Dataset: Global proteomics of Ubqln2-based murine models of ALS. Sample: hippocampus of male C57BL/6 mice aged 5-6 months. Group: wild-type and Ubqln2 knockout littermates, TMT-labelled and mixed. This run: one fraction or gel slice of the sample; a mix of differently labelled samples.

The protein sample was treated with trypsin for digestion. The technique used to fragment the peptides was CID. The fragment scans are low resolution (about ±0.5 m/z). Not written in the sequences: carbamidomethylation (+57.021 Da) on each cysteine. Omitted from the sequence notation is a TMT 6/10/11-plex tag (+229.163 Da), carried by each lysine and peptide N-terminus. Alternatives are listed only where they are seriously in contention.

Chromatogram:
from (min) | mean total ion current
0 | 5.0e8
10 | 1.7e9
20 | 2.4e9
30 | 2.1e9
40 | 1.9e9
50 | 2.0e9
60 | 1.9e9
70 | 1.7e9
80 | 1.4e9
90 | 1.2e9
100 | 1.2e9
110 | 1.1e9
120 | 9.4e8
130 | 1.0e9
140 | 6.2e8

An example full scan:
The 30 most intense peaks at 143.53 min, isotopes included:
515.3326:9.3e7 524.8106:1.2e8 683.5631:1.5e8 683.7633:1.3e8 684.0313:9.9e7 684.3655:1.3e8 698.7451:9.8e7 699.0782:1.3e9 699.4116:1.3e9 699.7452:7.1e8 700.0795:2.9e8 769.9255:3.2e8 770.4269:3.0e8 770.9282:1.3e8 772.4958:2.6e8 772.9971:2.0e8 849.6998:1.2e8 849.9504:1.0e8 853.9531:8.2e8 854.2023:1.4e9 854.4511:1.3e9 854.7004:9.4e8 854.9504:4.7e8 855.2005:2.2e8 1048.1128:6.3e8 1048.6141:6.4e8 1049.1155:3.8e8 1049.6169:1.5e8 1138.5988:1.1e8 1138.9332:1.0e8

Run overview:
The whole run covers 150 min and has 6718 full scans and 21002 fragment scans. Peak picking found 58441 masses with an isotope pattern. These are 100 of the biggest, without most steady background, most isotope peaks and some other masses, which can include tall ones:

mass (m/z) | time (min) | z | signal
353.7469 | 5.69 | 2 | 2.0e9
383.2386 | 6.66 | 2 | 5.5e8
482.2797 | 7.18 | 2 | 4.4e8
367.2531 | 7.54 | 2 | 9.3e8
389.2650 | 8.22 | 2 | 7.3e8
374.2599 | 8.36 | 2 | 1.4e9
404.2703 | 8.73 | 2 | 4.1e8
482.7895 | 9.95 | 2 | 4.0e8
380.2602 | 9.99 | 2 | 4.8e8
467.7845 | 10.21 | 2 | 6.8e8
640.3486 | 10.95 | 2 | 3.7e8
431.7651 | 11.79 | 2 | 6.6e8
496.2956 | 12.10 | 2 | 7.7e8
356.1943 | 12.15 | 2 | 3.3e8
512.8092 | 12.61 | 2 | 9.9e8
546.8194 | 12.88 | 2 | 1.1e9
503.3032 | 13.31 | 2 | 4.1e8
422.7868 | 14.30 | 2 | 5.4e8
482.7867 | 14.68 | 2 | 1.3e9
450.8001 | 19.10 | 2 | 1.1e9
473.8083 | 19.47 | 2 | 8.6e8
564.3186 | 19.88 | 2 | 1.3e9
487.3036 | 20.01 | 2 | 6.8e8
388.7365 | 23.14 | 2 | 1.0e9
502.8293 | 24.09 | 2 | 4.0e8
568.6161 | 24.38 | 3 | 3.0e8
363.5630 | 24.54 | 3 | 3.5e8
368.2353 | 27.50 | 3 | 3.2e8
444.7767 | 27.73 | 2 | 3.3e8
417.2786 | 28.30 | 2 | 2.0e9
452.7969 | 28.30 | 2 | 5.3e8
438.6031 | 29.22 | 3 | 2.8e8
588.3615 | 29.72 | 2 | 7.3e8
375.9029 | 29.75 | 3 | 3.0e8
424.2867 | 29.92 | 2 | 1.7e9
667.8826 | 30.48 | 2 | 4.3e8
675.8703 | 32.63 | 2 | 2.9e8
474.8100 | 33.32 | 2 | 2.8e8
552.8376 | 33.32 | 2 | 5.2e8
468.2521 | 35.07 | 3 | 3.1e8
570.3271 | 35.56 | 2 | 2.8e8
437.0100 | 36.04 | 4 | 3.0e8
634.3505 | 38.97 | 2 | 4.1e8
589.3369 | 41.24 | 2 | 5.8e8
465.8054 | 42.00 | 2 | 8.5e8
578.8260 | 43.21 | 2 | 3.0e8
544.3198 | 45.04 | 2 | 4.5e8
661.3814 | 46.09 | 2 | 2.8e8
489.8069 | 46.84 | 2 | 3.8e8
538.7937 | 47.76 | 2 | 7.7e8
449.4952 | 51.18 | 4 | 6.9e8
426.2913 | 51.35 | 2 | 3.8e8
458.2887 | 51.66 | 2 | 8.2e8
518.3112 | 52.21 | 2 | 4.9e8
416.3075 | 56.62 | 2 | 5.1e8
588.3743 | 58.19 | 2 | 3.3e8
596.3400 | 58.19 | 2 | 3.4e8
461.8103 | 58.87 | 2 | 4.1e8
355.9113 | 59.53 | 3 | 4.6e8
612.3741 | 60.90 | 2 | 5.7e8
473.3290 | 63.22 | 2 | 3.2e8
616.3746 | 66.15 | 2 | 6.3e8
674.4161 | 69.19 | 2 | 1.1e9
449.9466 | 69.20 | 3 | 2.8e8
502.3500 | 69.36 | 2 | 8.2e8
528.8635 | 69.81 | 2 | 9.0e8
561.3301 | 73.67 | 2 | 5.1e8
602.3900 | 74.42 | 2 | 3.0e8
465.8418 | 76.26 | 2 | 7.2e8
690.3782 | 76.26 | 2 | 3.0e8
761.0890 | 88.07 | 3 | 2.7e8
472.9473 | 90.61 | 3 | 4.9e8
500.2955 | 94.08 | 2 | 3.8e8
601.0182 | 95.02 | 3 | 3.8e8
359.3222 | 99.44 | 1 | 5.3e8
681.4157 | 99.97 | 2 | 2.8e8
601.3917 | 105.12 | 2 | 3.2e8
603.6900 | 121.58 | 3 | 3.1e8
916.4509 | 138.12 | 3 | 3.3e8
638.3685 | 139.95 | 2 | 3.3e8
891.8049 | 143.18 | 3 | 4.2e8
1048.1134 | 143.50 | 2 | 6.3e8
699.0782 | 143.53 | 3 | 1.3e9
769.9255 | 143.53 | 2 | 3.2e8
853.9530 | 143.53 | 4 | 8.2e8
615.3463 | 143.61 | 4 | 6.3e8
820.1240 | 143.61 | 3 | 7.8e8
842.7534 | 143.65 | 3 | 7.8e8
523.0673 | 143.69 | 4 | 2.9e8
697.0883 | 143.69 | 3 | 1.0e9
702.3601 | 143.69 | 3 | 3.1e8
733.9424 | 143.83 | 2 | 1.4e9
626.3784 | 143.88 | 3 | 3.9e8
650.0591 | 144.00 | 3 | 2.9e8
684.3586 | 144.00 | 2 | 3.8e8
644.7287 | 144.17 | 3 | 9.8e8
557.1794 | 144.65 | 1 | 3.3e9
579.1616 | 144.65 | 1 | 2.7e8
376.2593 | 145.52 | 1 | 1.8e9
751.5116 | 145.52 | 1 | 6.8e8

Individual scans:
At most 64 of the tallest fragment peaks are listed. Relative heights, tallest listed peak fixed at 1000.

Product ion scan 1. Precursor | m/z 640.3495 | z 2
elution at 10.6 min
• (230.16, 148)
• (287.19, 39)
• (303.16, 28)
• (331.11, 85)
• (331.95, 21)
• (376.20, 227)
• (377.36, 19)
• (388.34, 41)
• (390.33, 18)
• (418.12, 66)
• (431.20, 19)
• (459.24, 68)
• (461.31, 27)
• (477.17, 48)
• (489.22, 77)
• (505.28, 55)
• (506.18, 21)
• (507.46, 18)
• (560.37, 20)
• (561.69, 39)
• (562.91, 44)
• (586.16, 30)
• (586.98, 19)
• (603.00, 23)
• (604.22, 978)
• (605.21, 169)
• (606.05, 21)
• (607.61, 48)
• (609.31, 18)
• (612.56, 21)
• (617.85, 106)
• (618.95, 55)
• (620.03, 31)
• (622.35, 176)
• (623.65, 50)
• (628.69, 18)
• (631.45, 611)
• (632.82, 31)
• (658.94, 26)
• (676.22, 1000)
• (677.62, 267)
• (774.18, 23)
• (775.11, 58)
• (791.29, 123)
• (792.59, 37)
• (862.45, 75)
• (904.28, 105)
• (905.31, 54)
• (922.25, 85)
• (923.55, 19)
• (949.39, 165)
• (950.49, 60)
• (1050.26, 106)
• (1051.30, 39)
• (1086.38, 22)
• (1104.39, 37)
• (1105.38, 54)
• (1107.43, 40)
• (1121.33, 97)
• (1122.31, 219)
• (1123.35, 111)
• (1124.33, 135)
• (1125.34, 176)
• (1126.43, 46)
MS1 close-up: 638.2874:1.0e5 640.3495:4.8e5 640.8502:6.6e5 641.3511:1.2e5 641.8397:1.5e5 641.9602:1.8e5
Suggested sequence: TSADGNEK
Posterior probability: 99%
Fragment matches:
676.22: y(4)
604.22: b(4)
631.45: precursor-H2O(2+)
376.20: y(1)
605.21: b(4) iso1
949.39: y(7)
791.29: y(5)
904.28: b(7)
331.11: b(1)
489.22: b(3)
862.45: y(6)
418.12: b(2)
950.49: y(7) iso1
505.28: y(2)
905.31: b(7) iso1
586.16: b(4)-H2O
303.16: a(1)
461.31: a(3)
506.18: y(2) iso1
377.36: y(1) iso1

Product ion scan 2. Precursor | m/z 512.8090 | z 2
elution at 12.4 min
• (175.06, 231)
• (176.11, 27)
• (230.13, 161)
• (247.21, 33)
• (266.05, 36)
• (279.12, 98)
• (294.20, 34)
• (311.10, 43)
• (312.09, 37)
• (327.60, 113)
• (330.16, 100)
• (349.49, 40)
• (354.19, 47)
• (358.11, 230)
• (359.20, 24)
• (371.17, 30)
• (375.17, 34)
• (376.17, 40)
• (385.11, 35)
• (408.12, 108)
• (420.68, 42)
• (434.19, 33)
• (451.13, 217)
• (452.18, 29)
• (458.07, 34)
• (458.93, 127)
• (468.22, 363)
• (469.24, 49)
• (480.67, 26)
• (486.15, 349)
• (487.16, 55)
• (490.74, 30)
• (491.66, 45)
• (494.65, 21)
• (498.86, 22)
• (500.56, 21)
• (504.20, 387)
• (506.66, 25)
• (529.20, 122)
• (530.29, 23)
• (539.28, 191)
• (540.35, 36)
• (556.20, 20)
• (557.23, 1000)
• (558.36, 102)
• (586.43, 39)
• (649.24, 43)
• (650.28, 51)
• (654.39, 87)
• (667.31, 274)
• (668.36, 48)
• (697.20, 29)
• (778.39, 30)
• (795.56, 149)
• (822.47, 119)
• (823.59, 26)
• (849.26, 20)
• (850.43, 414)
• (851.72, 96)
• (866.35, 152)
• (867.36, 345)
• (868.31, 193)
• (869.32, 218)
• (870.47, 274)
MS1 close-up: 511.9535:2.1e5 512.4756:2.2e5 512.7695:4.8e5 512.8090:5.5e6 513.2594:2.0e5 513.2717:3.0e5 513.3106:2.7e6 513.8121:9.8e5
Suggested sequence: QQAPPVR
Posterior probability: 95%
Fragment matches:
557.23: b(3)
850.43: b(6)
504.20: precursor-H2O(2+)
468.22: y(4)
486.15: b(2)
667.31: y(6)
175.06: y(1)
358.11: b(1)
451.13: y(4)-NH3
539.28: y(5) or b(3)-H2O
529.20: a(3)
822.47: a(6)
558.36: b(3) iso1
330.16: a(1)
654.39: b(4)
487.16: b(2) iso1
650.28: y(6)-NH3
668.36: y(6) iso1
354.19: y(3)-NH3
371.17: y(3)
452.18: y(4)-NH3 iso1
359.20: b(1) iso1

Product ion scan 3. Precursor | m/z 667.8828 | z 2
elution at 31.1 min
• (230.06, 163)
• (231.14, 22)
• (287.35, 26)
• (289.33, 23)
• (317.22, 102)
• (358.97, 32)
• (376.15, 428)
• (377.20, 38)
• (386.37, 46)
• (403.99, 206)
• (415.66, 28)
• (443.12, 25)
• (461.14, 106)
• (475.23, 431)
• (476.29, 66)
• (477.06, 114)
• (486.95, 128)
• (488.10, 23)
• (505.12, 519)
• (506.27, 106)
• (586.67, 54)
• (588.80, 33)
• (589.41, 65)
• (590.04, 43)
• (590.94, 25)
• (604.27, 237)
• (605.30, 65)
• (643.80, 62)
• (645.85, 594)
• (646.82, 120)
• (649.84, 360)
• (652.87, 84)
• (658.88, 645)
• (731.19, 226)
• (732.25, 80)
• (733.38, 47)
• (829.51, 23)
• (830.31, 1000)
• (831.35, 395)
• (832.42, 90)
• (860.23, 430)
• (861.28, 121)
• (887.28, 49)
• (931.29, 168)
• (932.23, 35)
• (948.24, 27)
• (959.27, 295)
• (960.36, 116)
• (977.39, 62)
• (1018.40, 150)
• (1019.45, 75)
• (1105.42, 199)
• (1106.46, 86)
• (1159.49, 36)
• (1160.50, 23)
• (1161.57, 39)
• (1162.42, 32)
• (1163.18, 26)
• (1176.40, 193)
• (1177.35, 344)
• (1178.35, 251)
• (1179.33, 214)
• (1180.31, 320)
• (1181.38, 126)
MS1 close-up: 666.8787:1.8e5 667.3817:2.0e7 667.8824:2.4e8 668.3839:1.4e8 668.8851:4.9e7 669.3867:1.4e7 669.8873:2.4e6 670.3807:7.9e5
Suggested sequence: SSTPEEVK
Posterior probability: 99%
Fragment matches:
830.31: y(5)
658.88: precursor-H2O(2+)
505.12: b(3)
475.23: y(2)
860.23: b(6)
376.15: y(1)
831.35: y(5) iso1
959.27: b(7)
604.27: y(3)
731.19: b(5)
403.99: b(2)
931.29: y(6)
1018.40: y(7)
861.28: b(6) iso1
960.36: b(7) iso1
477.06: a(3)
506.27: b(3) iso1
317.22: b(1)
732.25: b(5) iso1
1019.45: y(7) iso1
476.29: y(2) iso1
605.30: y(3) iso1
377.20: y(1) iso1
932.23: y(6) iso1
415.66: y(5)(2+)

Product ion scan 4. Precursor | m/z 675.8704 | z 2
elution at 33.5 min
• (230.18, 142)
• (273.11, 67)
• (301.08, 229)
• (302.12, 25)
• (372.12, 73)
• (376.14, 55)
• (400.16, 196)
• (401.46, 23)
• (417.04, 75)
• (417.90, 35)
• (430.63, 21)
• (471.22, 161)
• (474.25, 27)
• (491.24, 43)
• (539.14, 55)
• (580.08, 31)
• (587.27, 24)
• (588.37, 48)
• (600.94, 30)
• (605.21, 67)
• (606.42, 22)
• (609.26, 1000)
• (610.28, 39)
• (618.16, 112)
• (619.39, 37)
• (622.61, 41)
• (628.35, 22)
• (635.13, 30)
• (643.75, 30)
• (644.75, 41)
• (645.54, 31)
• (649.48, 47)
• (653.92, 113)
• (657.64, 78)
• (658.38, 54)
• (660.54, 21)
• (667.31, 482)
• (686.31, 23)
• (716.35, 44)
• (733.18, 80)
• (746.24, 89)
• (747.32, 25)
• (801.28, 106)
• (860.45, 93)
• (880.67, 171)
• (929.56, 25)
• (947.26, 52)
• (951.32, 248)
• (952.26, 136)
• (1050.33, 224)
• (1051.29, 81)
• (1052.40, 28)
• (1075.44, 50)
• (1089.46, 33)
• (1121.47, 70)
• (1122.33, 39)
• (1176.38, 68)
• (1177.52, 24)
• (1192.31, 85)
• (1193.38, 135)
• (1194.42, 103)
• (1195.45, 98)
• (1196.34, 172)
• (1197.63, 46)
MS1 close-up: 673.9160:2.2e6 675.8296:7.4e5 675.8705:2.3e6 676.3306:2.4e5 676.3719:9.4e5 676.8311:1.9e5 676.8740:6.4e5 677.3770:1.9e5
Suggested sequence: AVAFQNSQTR
Posterior probability: 99%
Fragment matches:
951.32: y(8)
301.08: b(1)
1050.33: y(9)
400.16: b(2)
471.22: b(3)
952.26: y(8) iso1
618.16: b(4)
860.45: b(6)
746.24: b(5)
1051.29: y(9) iso1
733.18: y(6)
372.12: a(2)
1176.38: b(9)
605.21: y(5)
273.11: a(1)
947.26: b(7)
1075.44: b(8)
491.24: y(4)
747.32: b(5) iso1
587.27: y(5)-H2O
1177.52: b(9) iso1

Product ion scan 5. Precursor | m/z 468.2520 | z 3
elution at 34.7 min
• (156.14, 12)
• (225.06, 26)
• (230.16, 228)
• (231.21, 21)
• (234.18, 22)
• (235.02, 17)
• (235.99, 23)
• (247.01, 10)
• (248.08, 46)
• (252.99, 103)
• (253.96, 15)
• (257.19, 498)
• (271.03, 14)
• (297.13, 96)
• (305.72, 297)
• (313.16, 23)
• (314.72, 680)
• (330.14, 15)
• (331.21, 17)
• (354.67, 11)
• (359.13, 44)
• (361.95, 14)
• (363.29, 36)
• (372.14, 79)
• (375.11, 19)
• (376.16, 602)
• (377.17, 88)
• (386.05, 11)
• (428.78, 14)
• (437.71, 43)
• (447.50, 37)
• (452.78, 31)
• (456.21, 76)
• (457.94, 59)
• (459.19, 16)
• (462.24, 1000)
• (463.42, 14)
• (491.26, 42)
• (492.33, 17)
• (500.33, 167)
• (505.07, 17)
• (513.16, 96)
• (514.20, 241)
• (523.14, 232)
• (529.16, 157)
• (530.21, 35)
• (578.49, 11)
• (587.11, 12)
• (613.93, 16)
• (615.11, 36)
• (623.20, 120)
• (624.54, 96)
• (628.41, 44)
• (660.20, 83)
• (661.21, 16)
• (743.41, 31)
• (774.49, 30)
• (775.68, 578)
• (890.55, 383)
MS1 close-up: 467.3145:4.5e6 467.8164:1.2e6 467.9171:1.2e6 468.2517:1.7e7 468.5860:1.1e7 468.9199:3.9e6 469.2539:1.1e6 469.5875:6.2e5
Suggested sequence: EVAMDDHK
Posterior probability: 99%
Fragment matches:
462.24: precursor-H2O(3+)
314.72: y(3)(2+)
376.16: y(1)
257.19: y(2)(2+)
890.55: b(6)
523.14: y(7)(2+)
529.16: b(3)
513.16: y(2)
377.17: y(1) iso1
660.20: b(4)
372.14: y(4)(2+)
628.41: y(3)
437.71: y(5)(2+)
530.21: b(3) iso1
743.41: y(4)
661.21: b(4) iso1

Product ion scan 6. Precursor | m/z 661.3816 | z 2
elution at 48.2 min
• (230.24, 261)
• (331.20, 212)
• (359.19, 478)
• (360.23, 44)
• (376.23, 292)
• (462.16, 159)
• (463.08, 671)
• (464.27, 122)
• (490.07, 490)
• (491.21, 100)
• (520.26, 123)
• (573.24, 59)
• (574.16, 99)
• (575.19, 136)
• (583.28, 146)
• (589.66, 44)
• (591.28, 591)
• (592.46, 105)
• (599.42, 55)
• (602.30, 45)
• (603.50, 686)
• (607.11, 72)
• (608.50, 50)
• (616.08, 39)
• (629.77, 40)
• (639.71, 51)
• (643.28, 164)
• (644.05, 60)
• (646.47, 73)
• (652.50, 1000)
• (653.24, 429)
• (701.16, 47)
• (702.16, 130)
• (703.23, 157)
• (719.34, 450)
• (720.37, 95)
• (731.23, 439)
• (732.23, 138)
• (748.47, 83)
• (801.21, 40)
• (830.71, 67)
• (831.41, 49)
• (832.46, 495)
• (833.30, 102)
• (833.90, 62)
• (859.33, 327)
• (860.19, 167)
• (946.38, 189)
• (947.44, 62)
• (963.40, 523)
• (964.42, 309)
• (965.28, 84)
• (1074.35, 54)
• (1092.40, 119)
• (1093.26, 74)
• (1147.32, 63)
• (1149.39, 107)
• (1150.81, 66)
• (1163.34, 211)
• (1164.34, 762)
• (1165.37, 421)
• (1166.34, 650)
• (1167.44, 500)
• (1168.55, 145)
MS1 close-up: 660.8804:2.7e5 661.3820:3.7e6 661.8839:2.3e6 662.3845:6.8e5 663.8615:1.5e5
Suggested sequence: EMLQQSK
Posterior probability: 99%
Fragment matches:
652.50: precursor-H2O(2+)
463.08: y(2)
591.28: y(3)
963.40: y(6)
832.46: y(5)
490.07: b(2)
359.19: b(1)
719.34: y(4)
731.23: b(4)
653.24: precursor-NH3(2+)
859.33: b(5)
964.42: y(6) iso1
376.23: y(1)
331.20: a(1)
946.38: b(6)
860.19: b(5) iso1
462.16: a(2)
732.23: b(4) iso1
575.19: a(3)
464.27: y(2) iso1
592.46: y(3) iso1
833.30: y(5) iso1
491.21: b(2) iso1
574.16: y(3)-NH3
720.37: y(4) iso1
947.44: b(6) iso1
573.24: y(3)-H2O
831.41: a(5)

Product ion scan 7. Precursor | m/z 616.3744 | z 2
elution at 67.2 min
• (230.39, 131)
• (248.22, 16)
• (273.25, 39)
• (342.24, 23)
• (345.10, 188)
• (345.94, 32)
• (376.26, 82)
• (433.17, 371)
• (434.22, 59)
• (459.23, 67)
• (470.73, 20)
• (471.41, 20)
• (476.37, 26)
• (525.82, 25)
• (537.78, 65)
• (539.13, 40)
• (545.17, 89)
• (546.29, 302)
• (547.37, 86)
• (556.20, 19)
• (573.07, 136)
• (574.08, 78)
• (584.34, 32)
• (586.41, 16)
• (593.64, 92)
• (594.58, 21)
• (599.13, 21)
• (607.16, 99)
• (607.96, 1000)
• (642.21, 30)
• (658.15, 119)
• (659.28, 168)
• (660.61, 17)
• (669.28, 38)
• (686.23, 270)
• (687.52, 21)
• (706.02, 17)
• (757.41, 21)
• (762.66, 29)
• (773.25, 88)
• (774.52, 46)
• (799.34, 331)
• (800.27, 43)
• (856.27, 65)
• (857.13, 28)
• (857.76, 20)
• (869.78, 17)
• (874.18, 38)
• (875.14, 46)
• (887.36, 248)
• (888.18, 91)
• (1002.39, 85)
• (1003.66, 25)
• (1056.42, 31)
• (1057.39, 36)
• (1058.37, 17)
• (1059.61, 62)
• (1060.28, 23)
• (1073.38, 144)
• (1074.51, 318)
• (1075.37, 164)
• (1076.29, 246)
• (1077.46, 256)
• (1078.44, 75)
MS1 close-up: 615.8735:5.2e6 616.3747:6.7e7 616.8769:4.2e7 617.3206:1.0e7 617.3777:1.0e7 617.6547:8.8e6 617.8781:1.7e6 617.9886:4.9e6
Suggested sequence: DNNLLGK
Posterior probability: 99%
Fragment matches:
433.17: y(2)
799.34: b(5)
546.29: y(3)
686.23: b(4)
887.36: y(6)
345.10: b(1)
659.28: y(4)
573.07: b(3)
607.16: precursor-H2O(2+)
888.18: y(6) iso1
545.17: a(3)
773.25: y(5)
547.37: y(3) iso1
376.26: y(1)
459.23: b(2)
856.27: b(6)
434.22: y(2) iso1
800.27: b(5) iso1
669.28: b(4)-NH3
857.13: b(6) iso1
556.20: b(3)-NH3

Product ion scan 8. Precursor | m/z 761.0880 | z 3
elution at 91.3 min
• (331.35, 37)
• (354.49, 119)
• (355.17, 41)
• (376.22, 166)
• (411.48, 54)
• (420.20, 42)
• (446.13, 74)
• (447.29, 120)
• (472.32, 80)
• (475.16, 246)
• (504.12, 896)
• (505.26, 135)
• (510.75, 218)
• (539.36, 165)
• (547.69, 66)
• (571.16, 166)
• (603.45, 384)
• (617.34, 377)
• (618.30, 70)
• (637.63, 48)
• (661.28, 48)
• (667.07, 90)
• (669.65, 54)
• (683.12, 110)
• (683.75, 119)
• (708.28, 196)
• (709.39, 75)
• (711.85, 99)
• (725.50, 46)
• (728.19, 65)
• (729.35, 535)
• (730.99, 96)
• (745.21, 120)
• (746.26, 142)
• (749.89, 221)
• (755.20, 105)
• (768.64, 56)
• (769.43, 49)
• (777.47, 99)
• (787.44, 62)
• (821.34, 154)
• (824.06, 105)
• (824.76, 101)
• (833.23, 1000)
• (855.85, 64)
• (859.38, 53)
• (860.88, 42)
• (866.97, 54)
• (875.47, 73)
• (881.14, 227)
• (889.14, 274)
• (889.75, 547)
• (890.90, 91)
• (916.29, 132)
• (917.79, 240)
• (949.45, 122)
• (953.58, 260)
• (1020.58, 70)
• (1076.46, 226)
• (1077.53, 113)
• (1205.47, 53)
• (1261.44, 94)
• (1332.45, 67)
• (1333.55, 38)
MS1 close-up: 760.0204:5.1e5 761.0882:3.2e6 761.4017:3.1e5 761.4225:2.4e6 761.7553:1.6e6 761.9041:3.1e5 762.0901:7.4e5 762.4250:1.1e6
Suggested sequence: EIVHIQAGQCGNQIGAK
Posterior probability: 50%
Runners-up: EIVHLQAGQCGNQIGAK - 50%
Fragment matches (top candidate):
833.23: b(13)(2+)
504.12: y(3)
889.75: b(14)(2+)
603.45: b(9)(2+)
617.34: y(4)
953.58: b(16)(2+)
475.16: b(6)(2+)
917.79: b(15)(2+)
1076.46: y(8)
510.75: b(7)(2+)
708.28: b(4)
376.22: y(1)
571.16: b(3)
539.36: b(8)(2+)
821.34: b(5)
505.26: y(3) iso1
916.29: y(7)
949.45: b(6)
745.21: y(5)
447.29: y(2)
354.49: b(4)(2+)
683.75: b(10)(2+)
755.20: precursor-H2O(3+)
824.06: b(13)-H2O(2+)
711.85: b(11)(2+)
730.99: y(12)(2+)
1261.44: y(10)
667.07: y(11)(2+)
472.32: b(2)
709.39: b(4) iso1
1020.58: b(7)
618.30: y(4) iso1
1332.45: y(11)
855.85: y(14)(2+)
787.44: y(13)(2+)
768.64: b(12)(2+)
1205.47: b(9)
859.38: y(6)
1333.55: y(11) iso1

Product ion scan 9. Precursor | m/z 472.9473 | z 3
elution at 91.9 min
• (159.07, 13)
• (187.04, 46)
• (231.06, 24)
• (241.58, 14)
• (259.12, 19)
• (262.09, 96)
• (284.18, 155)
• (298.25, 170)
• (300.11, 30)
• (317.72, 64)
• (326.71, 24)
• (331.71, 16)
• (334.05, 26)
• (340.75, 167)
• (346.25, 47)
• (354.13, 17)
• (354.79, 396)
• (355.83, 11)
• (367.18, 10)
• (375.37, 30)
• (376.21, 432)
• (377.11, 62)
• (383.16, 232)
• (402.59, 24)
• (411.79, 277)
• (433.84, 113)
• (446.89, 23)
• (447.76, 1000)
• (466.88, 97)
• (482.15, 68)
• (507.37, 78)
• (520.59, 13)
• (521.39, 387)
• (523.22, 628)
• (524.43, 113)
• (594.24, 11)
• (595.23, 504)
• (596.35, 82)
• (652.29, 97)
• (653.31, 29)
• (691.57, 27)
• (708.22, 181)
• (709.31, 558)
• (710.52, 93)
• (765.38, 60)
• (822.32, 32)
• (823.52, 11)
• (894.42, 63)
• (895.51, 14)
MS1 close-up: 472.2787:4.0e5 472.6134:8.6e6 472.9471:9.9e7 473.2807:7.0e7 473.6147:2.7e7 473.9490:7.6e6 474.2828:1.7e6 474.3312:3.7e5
Suggested sequence: HDIIGEFK
Posterior probability: 99%
Fragment matches:
447.76: b(6)(2+)
523.22: y(2)
709.31: y(4)
595.23: b(3)
376.21: y(1)
354.79: b(4)(2+)
521.39: b(7)(2+)
411.79: y(5)(2+)
383.16: b(5)(2+)
708.22: b(4)
298.25: b(3)(2+)
652.29: y(3)
466.88: precursor-H2O(3+)
262.09: y(2)(2+)
596.35: b(3) iso1
482.15: b(2)
894.42: b(6)
377.11: y(1) iso1
765.38: b(5)
822.32: y(5)
653.31: y(3) iso1
326.71: y(3)(2+)
895.51: b(6) iso1
823.52: y(5) iso1
367.18: b(1)

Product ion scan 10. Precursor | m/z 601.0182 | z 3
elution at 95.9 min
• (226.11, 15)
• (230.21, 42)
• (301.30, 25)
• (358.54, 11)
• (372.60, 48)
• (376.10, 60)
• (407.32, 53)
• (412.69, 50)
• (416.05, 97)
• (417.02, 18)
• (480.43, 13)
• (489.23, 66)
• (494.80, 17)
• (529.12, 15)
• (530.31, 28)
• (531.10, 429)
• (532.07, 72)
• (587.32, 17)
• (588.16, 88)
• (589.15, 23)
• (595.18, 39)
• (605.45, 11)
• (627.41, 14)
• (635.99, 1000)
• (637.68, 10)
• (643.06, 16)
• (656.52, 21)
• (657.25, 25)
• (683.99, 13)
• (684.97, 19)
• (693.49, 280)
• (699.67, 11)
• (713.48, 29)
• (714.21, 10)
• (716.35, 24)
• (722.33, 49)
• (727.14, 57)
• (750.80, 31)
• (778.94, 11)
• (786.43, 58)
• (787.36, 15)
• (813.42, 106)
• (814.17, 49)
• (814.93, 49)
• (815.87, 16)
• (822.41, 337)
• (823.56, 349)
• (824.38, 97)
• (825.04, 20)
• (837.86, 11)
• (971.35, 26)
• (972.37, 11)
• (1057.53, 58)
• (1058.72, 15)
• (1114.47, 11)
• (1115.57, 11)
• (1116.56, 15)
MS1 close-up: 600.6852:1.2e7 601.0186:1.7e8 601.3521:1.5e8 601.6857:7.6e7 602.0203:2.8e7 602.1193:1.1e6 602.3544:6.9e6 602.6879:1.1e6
Suggested sequence: ADDGRPFPQVIK
Posterior probability: 99%
Fragment matches:
635.99: y(9)(2+)
531.10: b(3)
693.49: y(10)(2+)
813.42: y(5)
416.05: b(2)
588.16: b(4)
532.07: b(3) iso1
489.23: y(2)
376.10: y(1)
1057.53: y(7)
727.14: b(5)-NH3
407.32: y(5)(2+)
372.60: b(5)(2+)
750.80: y(11)(2+)
713.48: b(11)(2+)
971.35: b(7)-NH3
657.25: b(10)(2+)
716.35: y(4)
589.15: b(4) iso1
417.02: b(2) iso1
1058.72: y(7) iso1
972.37: b(7)-NH3 iso1

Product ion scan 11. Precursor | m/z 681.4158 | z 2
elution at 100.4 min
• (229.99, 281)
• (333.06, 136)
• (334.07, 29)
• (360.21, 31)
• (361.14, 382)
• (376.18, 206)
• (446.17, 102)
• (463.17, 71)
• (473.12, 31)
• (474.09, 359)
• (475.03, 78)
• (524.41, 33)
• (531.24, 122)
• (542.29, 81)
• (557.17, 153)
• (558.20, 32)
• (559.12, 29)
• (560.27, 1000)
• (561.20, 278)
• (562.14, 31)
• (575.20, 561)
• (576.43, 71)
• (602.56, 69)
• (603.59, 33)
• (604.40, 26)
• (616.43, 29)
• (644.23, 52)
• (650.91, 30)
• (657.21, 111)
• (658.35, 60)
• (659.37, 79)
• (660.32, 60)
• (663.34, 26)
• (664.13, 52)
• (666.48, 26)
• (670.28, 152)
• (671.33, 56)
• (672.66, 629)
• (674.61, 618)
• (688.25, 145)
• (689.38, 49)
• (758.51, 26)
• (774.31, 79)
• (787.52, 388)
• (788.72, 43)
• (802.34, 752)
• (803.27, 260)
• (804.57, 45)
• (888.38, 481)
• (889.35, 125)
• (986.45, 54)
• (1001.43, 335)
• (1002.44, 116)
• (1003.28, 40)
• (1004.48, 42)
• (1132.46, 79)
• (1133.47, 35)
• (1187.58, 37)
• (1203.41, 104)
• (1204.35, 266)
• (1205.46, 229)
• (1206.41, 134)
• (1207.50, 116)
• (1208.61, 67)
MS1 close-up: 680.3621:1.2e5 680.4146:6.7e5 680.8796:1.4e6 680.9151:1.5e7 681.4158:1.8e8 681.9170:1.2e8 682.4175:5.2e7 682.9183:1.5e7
Suggested sequence: MLTINPSK
Posterior probability: 99%
Fragment matches:
560.27: y(3)
802.34: b(5)
672.66: precursor-H2O(2+)
575.20: b(3)
888.38: y(6)
787.52: y(5)
361.14: b(1)
474.09: b(2)
1001.43: y(7)
561.20: y(3) iso1
803.27: b(5) iso1
376.18: y(1)
557.17: b(3)-H2O
670.28: b(4)-H2O
688.25: b(4)
333.06: a(1)
889.35: y(6) iso1
1002.44: y(7) iso1
657.21: y(4)-NH3
446.17: a(2) or y(2)-NH3
542.29: y(3)-H2O
774.31: a(5)
475.03: b(2) iso1
463.17: y(2)
658.35: y(4)-NH3 iso1
671.33: b(4)-H2O iso1
986.45: b(7)
689.38: b(4) iso1
788.72: y(5) iso1

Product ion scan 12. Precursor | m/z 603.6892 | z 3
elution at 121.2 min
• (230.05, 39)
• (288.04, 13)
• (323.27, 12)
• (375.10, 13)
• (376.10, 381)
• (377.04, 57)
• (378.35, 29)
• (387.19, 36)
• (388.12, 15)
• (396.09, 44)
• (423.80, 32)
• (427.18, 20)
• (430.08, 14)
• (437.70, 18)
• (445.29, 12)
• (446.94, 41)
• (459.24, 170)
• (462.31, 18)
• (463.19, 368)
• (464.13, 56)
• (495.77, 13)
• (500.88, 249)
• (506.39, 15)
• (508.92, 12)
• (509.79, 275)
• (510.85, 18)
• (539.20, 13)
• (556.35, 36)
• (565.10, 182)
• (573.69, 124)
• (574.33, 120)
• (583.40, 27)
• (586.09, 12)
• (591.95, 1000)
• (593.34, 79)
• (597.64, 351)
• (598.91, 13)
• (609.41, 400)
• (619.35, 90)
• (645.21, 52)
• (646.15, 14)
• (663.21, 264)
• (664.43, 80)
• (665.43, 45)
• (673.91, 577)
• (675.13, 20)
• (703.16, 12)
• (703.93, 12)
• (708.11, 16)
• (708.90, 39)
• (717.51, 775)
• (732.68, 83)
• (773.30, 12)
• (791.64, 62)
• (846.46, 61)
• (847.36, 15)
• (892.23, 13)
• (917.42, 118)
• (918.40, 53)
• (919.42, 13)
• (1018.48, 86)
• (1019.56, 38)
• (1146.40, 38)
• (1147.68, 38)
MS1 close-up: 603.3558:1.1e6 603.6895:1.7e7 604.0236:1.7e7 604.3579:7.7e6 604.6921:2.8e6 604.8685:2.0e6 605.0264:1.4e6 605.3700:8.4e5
Suggested sequence: YLILNATQAESK
Posterior probability: 99%
Fragment matches:
591.95: y(3)
717.51: b(11)(2+)
673.91: b(10)(2+)
609.41: b(9)(2+)
376.10: y(1)
463.19: y(2)
597.64: precursor-H2O(3+)
509.79: b(7)(2+)
663.21: y(4)
500.88: b(7)-H2O(2+)
459.24: b(6)(2+)
573.69: b(8)(2+)
917.42: b(6)
619.35: b(3)
1018.48: b(7)
846.46: b(5)
377.04: y(1) iso1
464.13: y(2) iso1
918.40: b(6) iso1
645.21: y(4)-H2O
396.09: y(5)(2+)
446.94: y(6)(2+)
1019.56: b(7) iso1
1146.40: b(8)
847.36: b(5) iso1
646.15: y(4)-H2O iso1

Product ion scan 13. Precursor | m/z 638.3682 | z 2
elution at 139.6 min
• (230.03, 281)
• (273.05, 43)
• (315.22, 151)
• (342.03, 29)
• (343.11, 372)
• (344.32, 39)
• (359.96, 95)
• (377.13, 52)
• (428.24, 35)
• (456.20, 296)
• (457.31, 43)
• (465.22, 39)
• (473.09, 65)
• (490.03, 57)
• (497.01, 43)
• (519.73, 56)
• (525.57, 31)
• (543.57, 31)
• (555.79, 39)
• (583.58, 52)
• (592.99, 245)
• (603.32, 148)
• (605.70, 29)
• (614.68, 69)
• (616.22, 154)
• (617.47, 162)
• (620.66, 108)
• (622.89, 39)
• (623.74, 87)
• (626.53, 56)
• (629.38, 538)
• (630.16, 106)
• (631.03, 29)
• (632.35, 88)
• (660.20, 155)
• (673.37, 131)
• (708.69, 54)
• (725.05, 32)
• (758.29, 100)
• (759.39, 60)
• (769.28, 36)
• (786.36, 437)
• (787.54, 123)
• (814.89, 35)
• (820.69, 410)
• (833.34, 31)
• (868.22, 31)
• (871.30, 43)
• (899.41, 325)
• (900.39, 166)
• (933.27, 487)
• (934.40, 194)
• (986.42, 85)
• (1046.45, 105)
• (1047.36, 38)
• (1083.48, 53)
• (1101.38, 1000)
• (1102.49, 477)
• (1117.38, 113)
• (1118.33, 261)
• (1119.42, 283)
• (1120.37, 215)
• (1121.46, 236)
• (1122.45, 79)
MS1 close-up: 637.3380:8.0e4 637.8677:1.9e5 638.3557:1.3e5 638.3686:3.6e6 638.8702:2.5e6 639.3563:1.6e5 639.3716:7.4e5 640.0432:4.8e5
Suggested sequence: LLCGLLSDR
Posterior probability: 99%
Fragment matches:
1101.38: b(8)
629.38: precursor-H2O(2+)
933.27: y(8)
1102.49: b(8) iso1
786.36: b(5)
343.11: b(1)
899.41: b(6)
456.20: b(2)
934.40: y(8) iso1
900.39: b(6) iso1
660.20: y(6)
616.22: b(3)
315.22: a(1)
603.32: y(5)
673.37: b(4)
787.54: b(5) iso1
359.96: y(3)-NH3
986.42: b(7)
473.09: y(4)-NH3
490.03: y(4)
1083.48: b(8)-H2O
377.13: y(3)
457.31: b(2) iso1
273.05: y(2)-NH3
428.24: a(2)

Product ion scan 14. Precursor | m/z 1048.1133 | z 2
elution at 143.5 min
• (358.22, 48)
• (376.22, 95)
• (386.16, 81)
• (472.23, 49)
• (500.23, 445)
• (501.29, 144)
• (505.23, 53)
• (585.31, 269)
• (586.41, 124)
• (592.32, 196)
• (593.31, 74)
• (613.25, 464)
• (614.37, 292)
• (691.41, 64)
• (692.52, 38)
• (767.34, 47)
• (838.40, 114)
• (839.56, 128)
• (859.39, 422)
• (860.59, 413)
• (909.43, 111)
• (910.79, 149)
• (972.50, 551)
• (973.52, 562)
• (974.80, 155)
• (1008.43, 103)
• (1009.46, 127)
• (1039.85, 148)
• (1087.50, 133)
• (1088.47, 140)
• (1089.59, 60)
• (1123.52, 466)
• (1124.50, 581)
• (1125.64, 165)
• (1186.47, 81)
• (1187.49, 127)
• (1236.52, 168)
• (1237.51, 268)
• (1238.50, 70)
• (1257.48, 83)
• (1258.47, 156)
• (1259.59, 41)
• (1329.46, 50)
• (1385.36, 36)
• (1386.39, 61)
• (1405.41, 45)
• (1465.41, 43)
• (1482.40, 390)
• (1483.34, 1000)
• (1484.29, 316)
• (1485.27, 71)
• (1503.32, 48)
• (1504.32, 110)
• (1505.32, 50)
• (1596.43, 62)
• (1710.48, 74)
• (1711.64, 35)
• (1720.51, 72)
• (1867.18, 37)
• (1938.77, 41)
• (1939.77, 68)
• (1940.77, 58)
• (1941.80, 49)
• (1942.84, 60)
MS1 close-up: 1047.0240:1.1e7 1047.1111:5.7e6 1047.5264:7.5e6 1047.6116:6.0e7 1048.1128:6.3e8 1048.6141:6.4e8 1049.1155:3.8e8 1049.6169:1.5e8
Suggested sequence: GVNLPGAAVDLPAVSEK
Posterior probability: 99%
Fragment matches:
972.50: y(7)
1123.52: b(10)
613.25: b(4)
500.23: b(3)
859.39: y(6)
585.31: a(4)
592.32: y(3)
1236.52: b(11)
1039.85: precursor-NH3(2+)
501.29: b(3) iso1
1087.50: y(8)
838.40: b(7)
909.43: b(8)
1008.43: b(9)
376.22: y(1)
1257.48: y(10)
386.16: b(2)
1186.47: y(9)
593.31: y(3) iso1
691.41: y(4)
505.23: y(2)
472.23: a(3)
767.34: b(6)

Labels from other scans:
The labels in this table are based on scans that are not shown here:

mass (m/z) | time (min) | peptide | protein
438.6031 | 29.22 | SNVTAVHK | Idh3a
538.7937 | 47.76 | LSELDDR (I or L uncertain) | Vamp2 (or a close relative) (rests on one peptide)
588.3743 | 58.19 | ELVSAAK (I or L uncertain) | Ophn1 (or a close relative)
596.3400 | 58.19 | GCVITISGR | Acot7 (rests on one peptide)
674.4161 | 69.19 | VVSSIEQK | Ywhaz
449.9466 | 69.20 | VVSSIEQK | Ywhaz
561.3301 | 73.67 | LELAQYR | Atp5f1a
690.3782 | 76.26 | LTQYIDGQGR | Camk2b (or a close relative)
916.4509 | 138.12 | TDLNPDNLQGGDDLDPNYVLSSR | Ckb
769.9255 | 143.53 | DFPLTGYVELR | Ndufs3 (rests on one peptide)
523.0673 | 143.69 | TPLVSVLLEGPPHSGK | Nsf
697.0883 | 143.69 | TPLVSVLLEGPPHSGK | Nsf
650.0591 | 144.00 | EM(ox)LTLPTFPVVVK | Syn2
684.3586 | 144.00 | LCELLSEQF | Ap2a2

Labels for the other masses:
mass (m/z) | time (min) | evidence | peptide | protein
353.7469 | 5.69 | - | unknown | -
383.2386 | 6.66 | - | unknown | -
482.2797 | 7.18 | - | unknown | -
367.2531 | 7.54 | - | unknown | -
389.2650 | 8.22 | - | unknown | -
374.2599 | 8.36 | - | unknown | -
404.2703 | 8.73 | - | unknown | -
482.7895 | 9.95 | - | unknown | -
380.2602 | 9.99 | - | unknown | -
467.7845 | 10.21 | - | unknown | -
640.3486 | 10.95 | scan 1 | TSADGNEK | Ywhag
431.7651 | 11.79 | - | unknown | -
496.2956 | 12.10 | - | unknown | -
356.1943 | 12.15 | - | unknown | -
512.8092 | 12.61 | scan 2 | QQAPPVR | Dpysl2
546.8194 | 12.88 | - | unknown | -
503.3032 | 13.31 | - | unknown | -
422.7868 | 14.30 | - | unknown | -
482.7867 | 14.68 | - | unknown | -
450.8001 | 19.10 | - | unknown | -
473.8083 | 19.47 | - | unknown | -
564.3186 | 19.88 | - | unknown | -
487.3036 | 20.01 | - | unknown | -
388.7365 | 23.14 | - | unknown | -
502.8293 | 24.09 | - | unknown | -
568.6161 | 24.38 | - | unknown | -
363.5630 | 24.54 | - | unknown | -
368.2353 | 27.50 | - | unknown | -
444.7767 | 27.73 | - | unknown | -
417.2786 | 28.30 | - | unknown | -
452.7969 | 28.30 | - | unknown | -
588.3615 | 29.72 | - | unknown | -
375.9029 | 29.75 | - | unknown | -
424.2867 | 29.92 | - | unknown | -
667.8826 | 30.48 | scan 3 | SSTPEEVK | Cfl1
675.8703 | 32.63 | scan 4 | AVAFQNSQTR | Uqcrc2
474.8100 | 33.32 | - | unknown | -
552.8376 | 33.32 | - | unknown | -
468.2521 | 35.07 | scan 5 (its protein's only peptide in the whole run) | EVAMDDHK | Atp1a2 (rests on one peptide)
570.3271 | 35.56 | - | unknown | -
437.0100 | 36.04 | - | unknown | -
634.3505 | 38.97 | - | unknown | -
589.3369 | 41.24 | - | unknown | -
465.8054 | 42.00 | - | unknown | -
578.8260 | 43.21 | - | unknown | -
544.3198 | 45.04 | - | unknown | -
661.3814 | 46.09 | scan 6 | EMLQQSK | Hsp90aa1 (or a close relative)
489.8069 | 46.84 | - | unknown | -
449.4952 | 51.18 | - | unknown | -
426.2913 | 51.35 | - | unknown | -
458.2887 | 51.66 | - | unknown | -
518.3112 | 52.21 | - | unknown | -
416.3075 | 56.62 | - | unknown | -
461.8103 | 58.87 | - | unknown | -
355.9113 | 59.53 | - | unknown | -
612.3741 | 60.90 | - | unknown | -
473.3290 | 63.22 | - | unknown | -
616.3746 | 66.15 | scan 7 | DNNLLGK | Hspa8 (or a close relative)
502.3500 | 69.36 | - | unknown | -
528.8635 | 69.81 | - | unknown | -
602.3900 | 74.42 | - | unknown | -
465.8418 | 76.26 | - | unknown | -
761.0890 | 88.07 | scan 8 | EIVHIQAGQCGNQIGAK (I or L uncertain) | Tubb5 (or a close relative)
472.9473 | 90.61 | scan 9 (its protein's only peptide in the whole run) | HDIIGEFK | Syt1 (rests on one peptide)
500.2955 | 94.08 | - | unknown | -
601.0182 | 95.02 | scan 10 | ADDGRPFPQVIK | Aldoa
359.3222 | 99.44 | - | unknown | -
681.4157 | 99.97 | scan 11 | MLTINPSK | Camk2a
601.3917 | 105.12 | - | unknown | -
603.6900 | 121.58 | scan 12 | YLILNATQAESK | Ywhab
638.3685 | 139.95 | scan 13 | LLCGLLSDR | Mif
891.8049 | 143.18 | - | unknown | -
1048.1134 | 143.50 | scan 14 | GVNLPGAAVDLPAVSEK | Pkm
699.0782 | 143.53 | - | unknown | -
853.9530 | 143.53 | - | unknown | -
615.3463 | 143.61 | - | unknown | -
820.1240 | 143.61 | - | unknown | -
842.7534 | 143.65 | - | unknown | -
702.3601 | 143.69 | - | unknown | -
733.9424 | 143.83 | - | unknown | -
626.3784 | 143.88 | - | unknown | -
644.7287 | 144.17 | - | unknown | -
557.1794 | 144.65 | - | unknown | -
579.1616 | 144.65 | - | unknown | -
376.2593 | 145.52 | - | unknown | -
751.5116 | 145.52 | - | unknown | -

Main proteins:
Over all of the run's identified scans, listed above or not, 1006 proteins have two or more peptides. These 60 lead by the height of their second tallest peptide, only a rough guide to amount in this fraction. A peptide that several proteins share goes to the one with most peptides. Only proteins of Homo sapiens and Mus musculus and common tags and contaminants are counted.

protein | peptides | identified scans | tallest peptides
Spectrin alpha chain, non-erythrocytic 1 (Sptan1, P16546) | 12 | 31 | 2.2e8 2.0e8 9.5e7
14-3-3 protein gamma (Ywhag, P61982) | 8 | 19 | 3.7e8 1.5e8 1.3e8
Isocitrate dehydrogenase [NAD] subunit alpha, mitochondrial (Idh3a, Q9D6R2) | 2 | 2 | 2.8e8 1.5e8
Microtubule-associated protein 2 (Map2, P20357) | 18 | 26 | 2.5e8 1.4e8 1.0e8
Clathrin heavy chain 1 (Cltc, Q68FD5) | 7 | 11 | 1.5e8 1.4e8 6.0e6
Protein kinase C and casein kinase substrate in neurons protein 1 (Pacsin1, Q61644) | 5 | 11 | 1.9e8 1.4e8 7.5e5
AP-2 complex subunit alpha-2 (Ap2a2, P17427) | 4 | 7 | 3.8e8 1.4e8 3.1e6
Tropomyosin 3, related sequence 7 (Tpm3-rs7, D3Z2H9) | 2 | 6 | 1.7e8 1.4e8
Fructose-bisphosphate aldolase C (Aldoc, P05063) | 5 | 25 | 2.2e8 1.3e8 6.2e6
ATP synthase F(1) complex subunit alpha, mitochondrial (Atp5f1a, Q03265) | 6 | 11 | 5.1e8 1.2e8 8.7e7
Neuron-specific calcium-binding protein hippocalcin (Hpca, P84075) | 5 | 8 | 1.4e8 1.2e8 7.7e7
Disks large homolog 4 (Dlg4, Q62108) | 3 | 5 | 1.3e8 1.0e8 1.1e7
Non-selective voltage-gated ion channel VDAC2 (Vdac2, Q60930) | 6 | 7 | 1.8e8 9.2e7 1.6e7
Clathrin light chain B (Cltb, Q6IRU5) | 2 | 5 | 1.8e8 7.7e7
Isoform 4 of Microtubule-associated protein 4 (Map4, P27546-4) (or a close relative) | 8 | 8 | 7.8e7 7.5e7 6.6e7
Fructose-bisphosphate aldolase A (Aldoa, P05064) | 8 | 12 | 3.8e8 7.4e7 6.2e6
Spectrin beta chain, non-erythrocytic 1 (Sptbn1, Q62261) | 7 | 24 | 7.4e7 6.7e7 6.5e6
Dihydropyrimidinase-related protein 2 (Dpysl2, O08553) | 4 | 8 | 9.9e8 6.6e7 8.3e6
Synapsin-1 (Syn1, O88935) | 15 | 24 | 1.2e8 6.4e7 4.6e7
Malate dehydrogenase, mitochondrial (Mdh2, P08249) | 3 | 10 | 9.8e7 6.3e7 0
Inorganic pyrophosphatase (Ppa1, Q9D819) | 6 | 7 | 7.1e7 6.1e7 5.8e7
Heat shock 70 kDa protein 12A (Hspa12a, Q8K0U4) | 4 | 8 | 2.4e8 5.8e7 7.9e6
T-complex protein 1 subunit epsilon (Cct5, P80316) | 5 | 8 | 9.0e7 5.5e7 4.2e7
Puromycin-sensitive aminopeptidase (Npepps, Q11011) | 5 | 6 | 6.2e7 5.4e7 5.8e6
Cytoplasmic dynein 1 heavy chain 1 (Dync1h1, Q9JHU4) | 12 | 14 | 7.4e7 5.3e7 4.4e7
Plasma membrane calcium-transporting ATPase 1 (Atp2b1, G5E829) | 4 | 7 | 1.3e8 5.2e7 1.2e7
Syntaxin-binding protein 1 (Stxbp1, O08599) | 6 | 9 | 2.3e8 5.1e7 6.2e6
Band 4.1-like protein 3 (Epb41l3, Q9WV92) | 2 | 3 | 7.5e7 5.1e7
14-3-3 protein zeta/delta (Ywhaz, P63101) | 4 | 15 | 1.1e9 4.9e7 9.1e5
Calcium/calmodulin-dependent protein kinase type II subunit beta (Camk2b, P28652) | 6 | 7 | 3.0e8 4.9e7 7.9e6
ATP synthase F(1) complex catalytic subunit beta, mitochondrial (Atp5f1b, P56480) | 5 | 15 | 7.1e7 4.6e7 1.8e7
Spectrin beta chain (Sptbn2, Q68FG2) | 8 | 13 | 5.7e7 4.1e7 3.0e7
NSFL1 cofactor p47 (Nsfl1c, Q9CZ44) | 4 | 5 | 5.3e7 4.0e7 9.6e6
Actin, cytoplasmic 2 (Actg1, P63260) (or a close relative) | 11 | 22 | 1.6e8 3.9e7 3.3e7
Transitional endoplasmic reticulum ATPase (Vcp, Q01853) | 5 | 11 | 8.5e7 3.9e7 1.4e7
Dynamin-1-like protein (Dnm1l, Q8K1M6) | 7 | 11 | 6.3e7 3.8e7 3.0e7
Pyruvate kinase PKM (Pkm, P52480) | 4 | 8 | 6.3e8 3.8e7 1.5e7
Microtubule-associated protein RP/EB family member 3 (Mapre3, Q6PER3) | 2 | 3 | 4.5e7 3.8e7
G protein-regulated inducer of neurite outgrowth 1 (Gprin1, Q3UNH4) | 4 | 10 | 3.7e7 3.6e7 2.2e7
Glutamate receptor 2 (Gria2, P23819) | 3 | 6 | 8.4e7 3.6e7 3.5e7
Proteasome subunit beta type-5 (Psmb5, O55234) | 2 | 5 | 4.7e7 3.5e7
AP-1 complex subunit beta-1 (Ap1b1, O35643) | 5 | 6 | 7.3e7 3.4e7 6.6e6
SRC kinase signaling inhibitor 1 (Srcin1, A0A571BDG0) | 6 | 8 | 5.3e7 3.3e7 2.0e7
cGMP-dependent 3',5'-cyclic phosphodiesterase (Pde2a, Q922S4) | 3 | 5 | 3.9e7 3.2e7 6.0e6
Ras/Rap GTPase-activating protein SynGAP (Syngap1, F6SEU4) | 8 | 10 | 5.5e7 3.1e7 3.1e7
Neurofilament medium polypeptide (Nefm, P08553) | 6 | 10 | 1.2e8 3.0e7 3.7e6
Protein lin-7 homolog A (Lin7a, Q8JZS0) | 4 | 5 | 1.3e8 2.8e7 1.0e7
Electrogenic aspartate/glutamate antiporter SLC25A12, mitochondrial (Slc25a12, Q8BH59) | 2 | 4 | 4.2e7 2.7e7
T-complex protein 1 subunit gamma (Cct3, P80318) | 3 | 6 | 1.4e8 2.6e7 1.3e7
Phytanoyl-CoA hydroxylase-interacting protein-like (Phyhipl, Q8BGT8) | 3 | 6 | 4.1e7 2.6e7 4.4e6
Mitochondrial import receptor subunit TOM70 (Tomm70, Q9CZW5) | 2 | 3 | 2.9e7 2.6e7
Acetyl-CoA acetyltransferase, mitochondrial (Acat1, Q8QZT1) | 4 | 12 | 4.1e7 2.5e7 2.0e6
Annexin A6 (Anxa6, P14824) | 7 | 7 | 6.6e7 2.5e7 1.9e7
Succinate dehydrogenase [ubiquinone] flavoprotein subunit, mitochondrial (Sdha, Q8K2B3) | 3 | 4 | 3.2e7 2.5e7 0
Sorting nexin-12 (Snx12, O70493) | 2 | 3 | 5.0e7 2.5e7
Homer protein homolog 1 (Homer1, Q9Z2Y3) | 2 | 2 | 2.7e7 2.5e7
RNA-binding motif protein, X chromosome (Rbmx, Q9WV02) (or a close relative) | 2 | 2 | 4.8e7 2.5e7
Cell division control protein 42 homolog (Cdc42, P60766) | 2 | 5 | 1.3e8 2.4e7
Neuronal membrane glycoprotein M6-b (Gpm6b, P35803) | 2 | 3 | 1.5e8 2.4e7
Creatine kinase B-type (Ckb, Q04447) | 7 | 23 | 3.3e8 2.3e7 1.3e7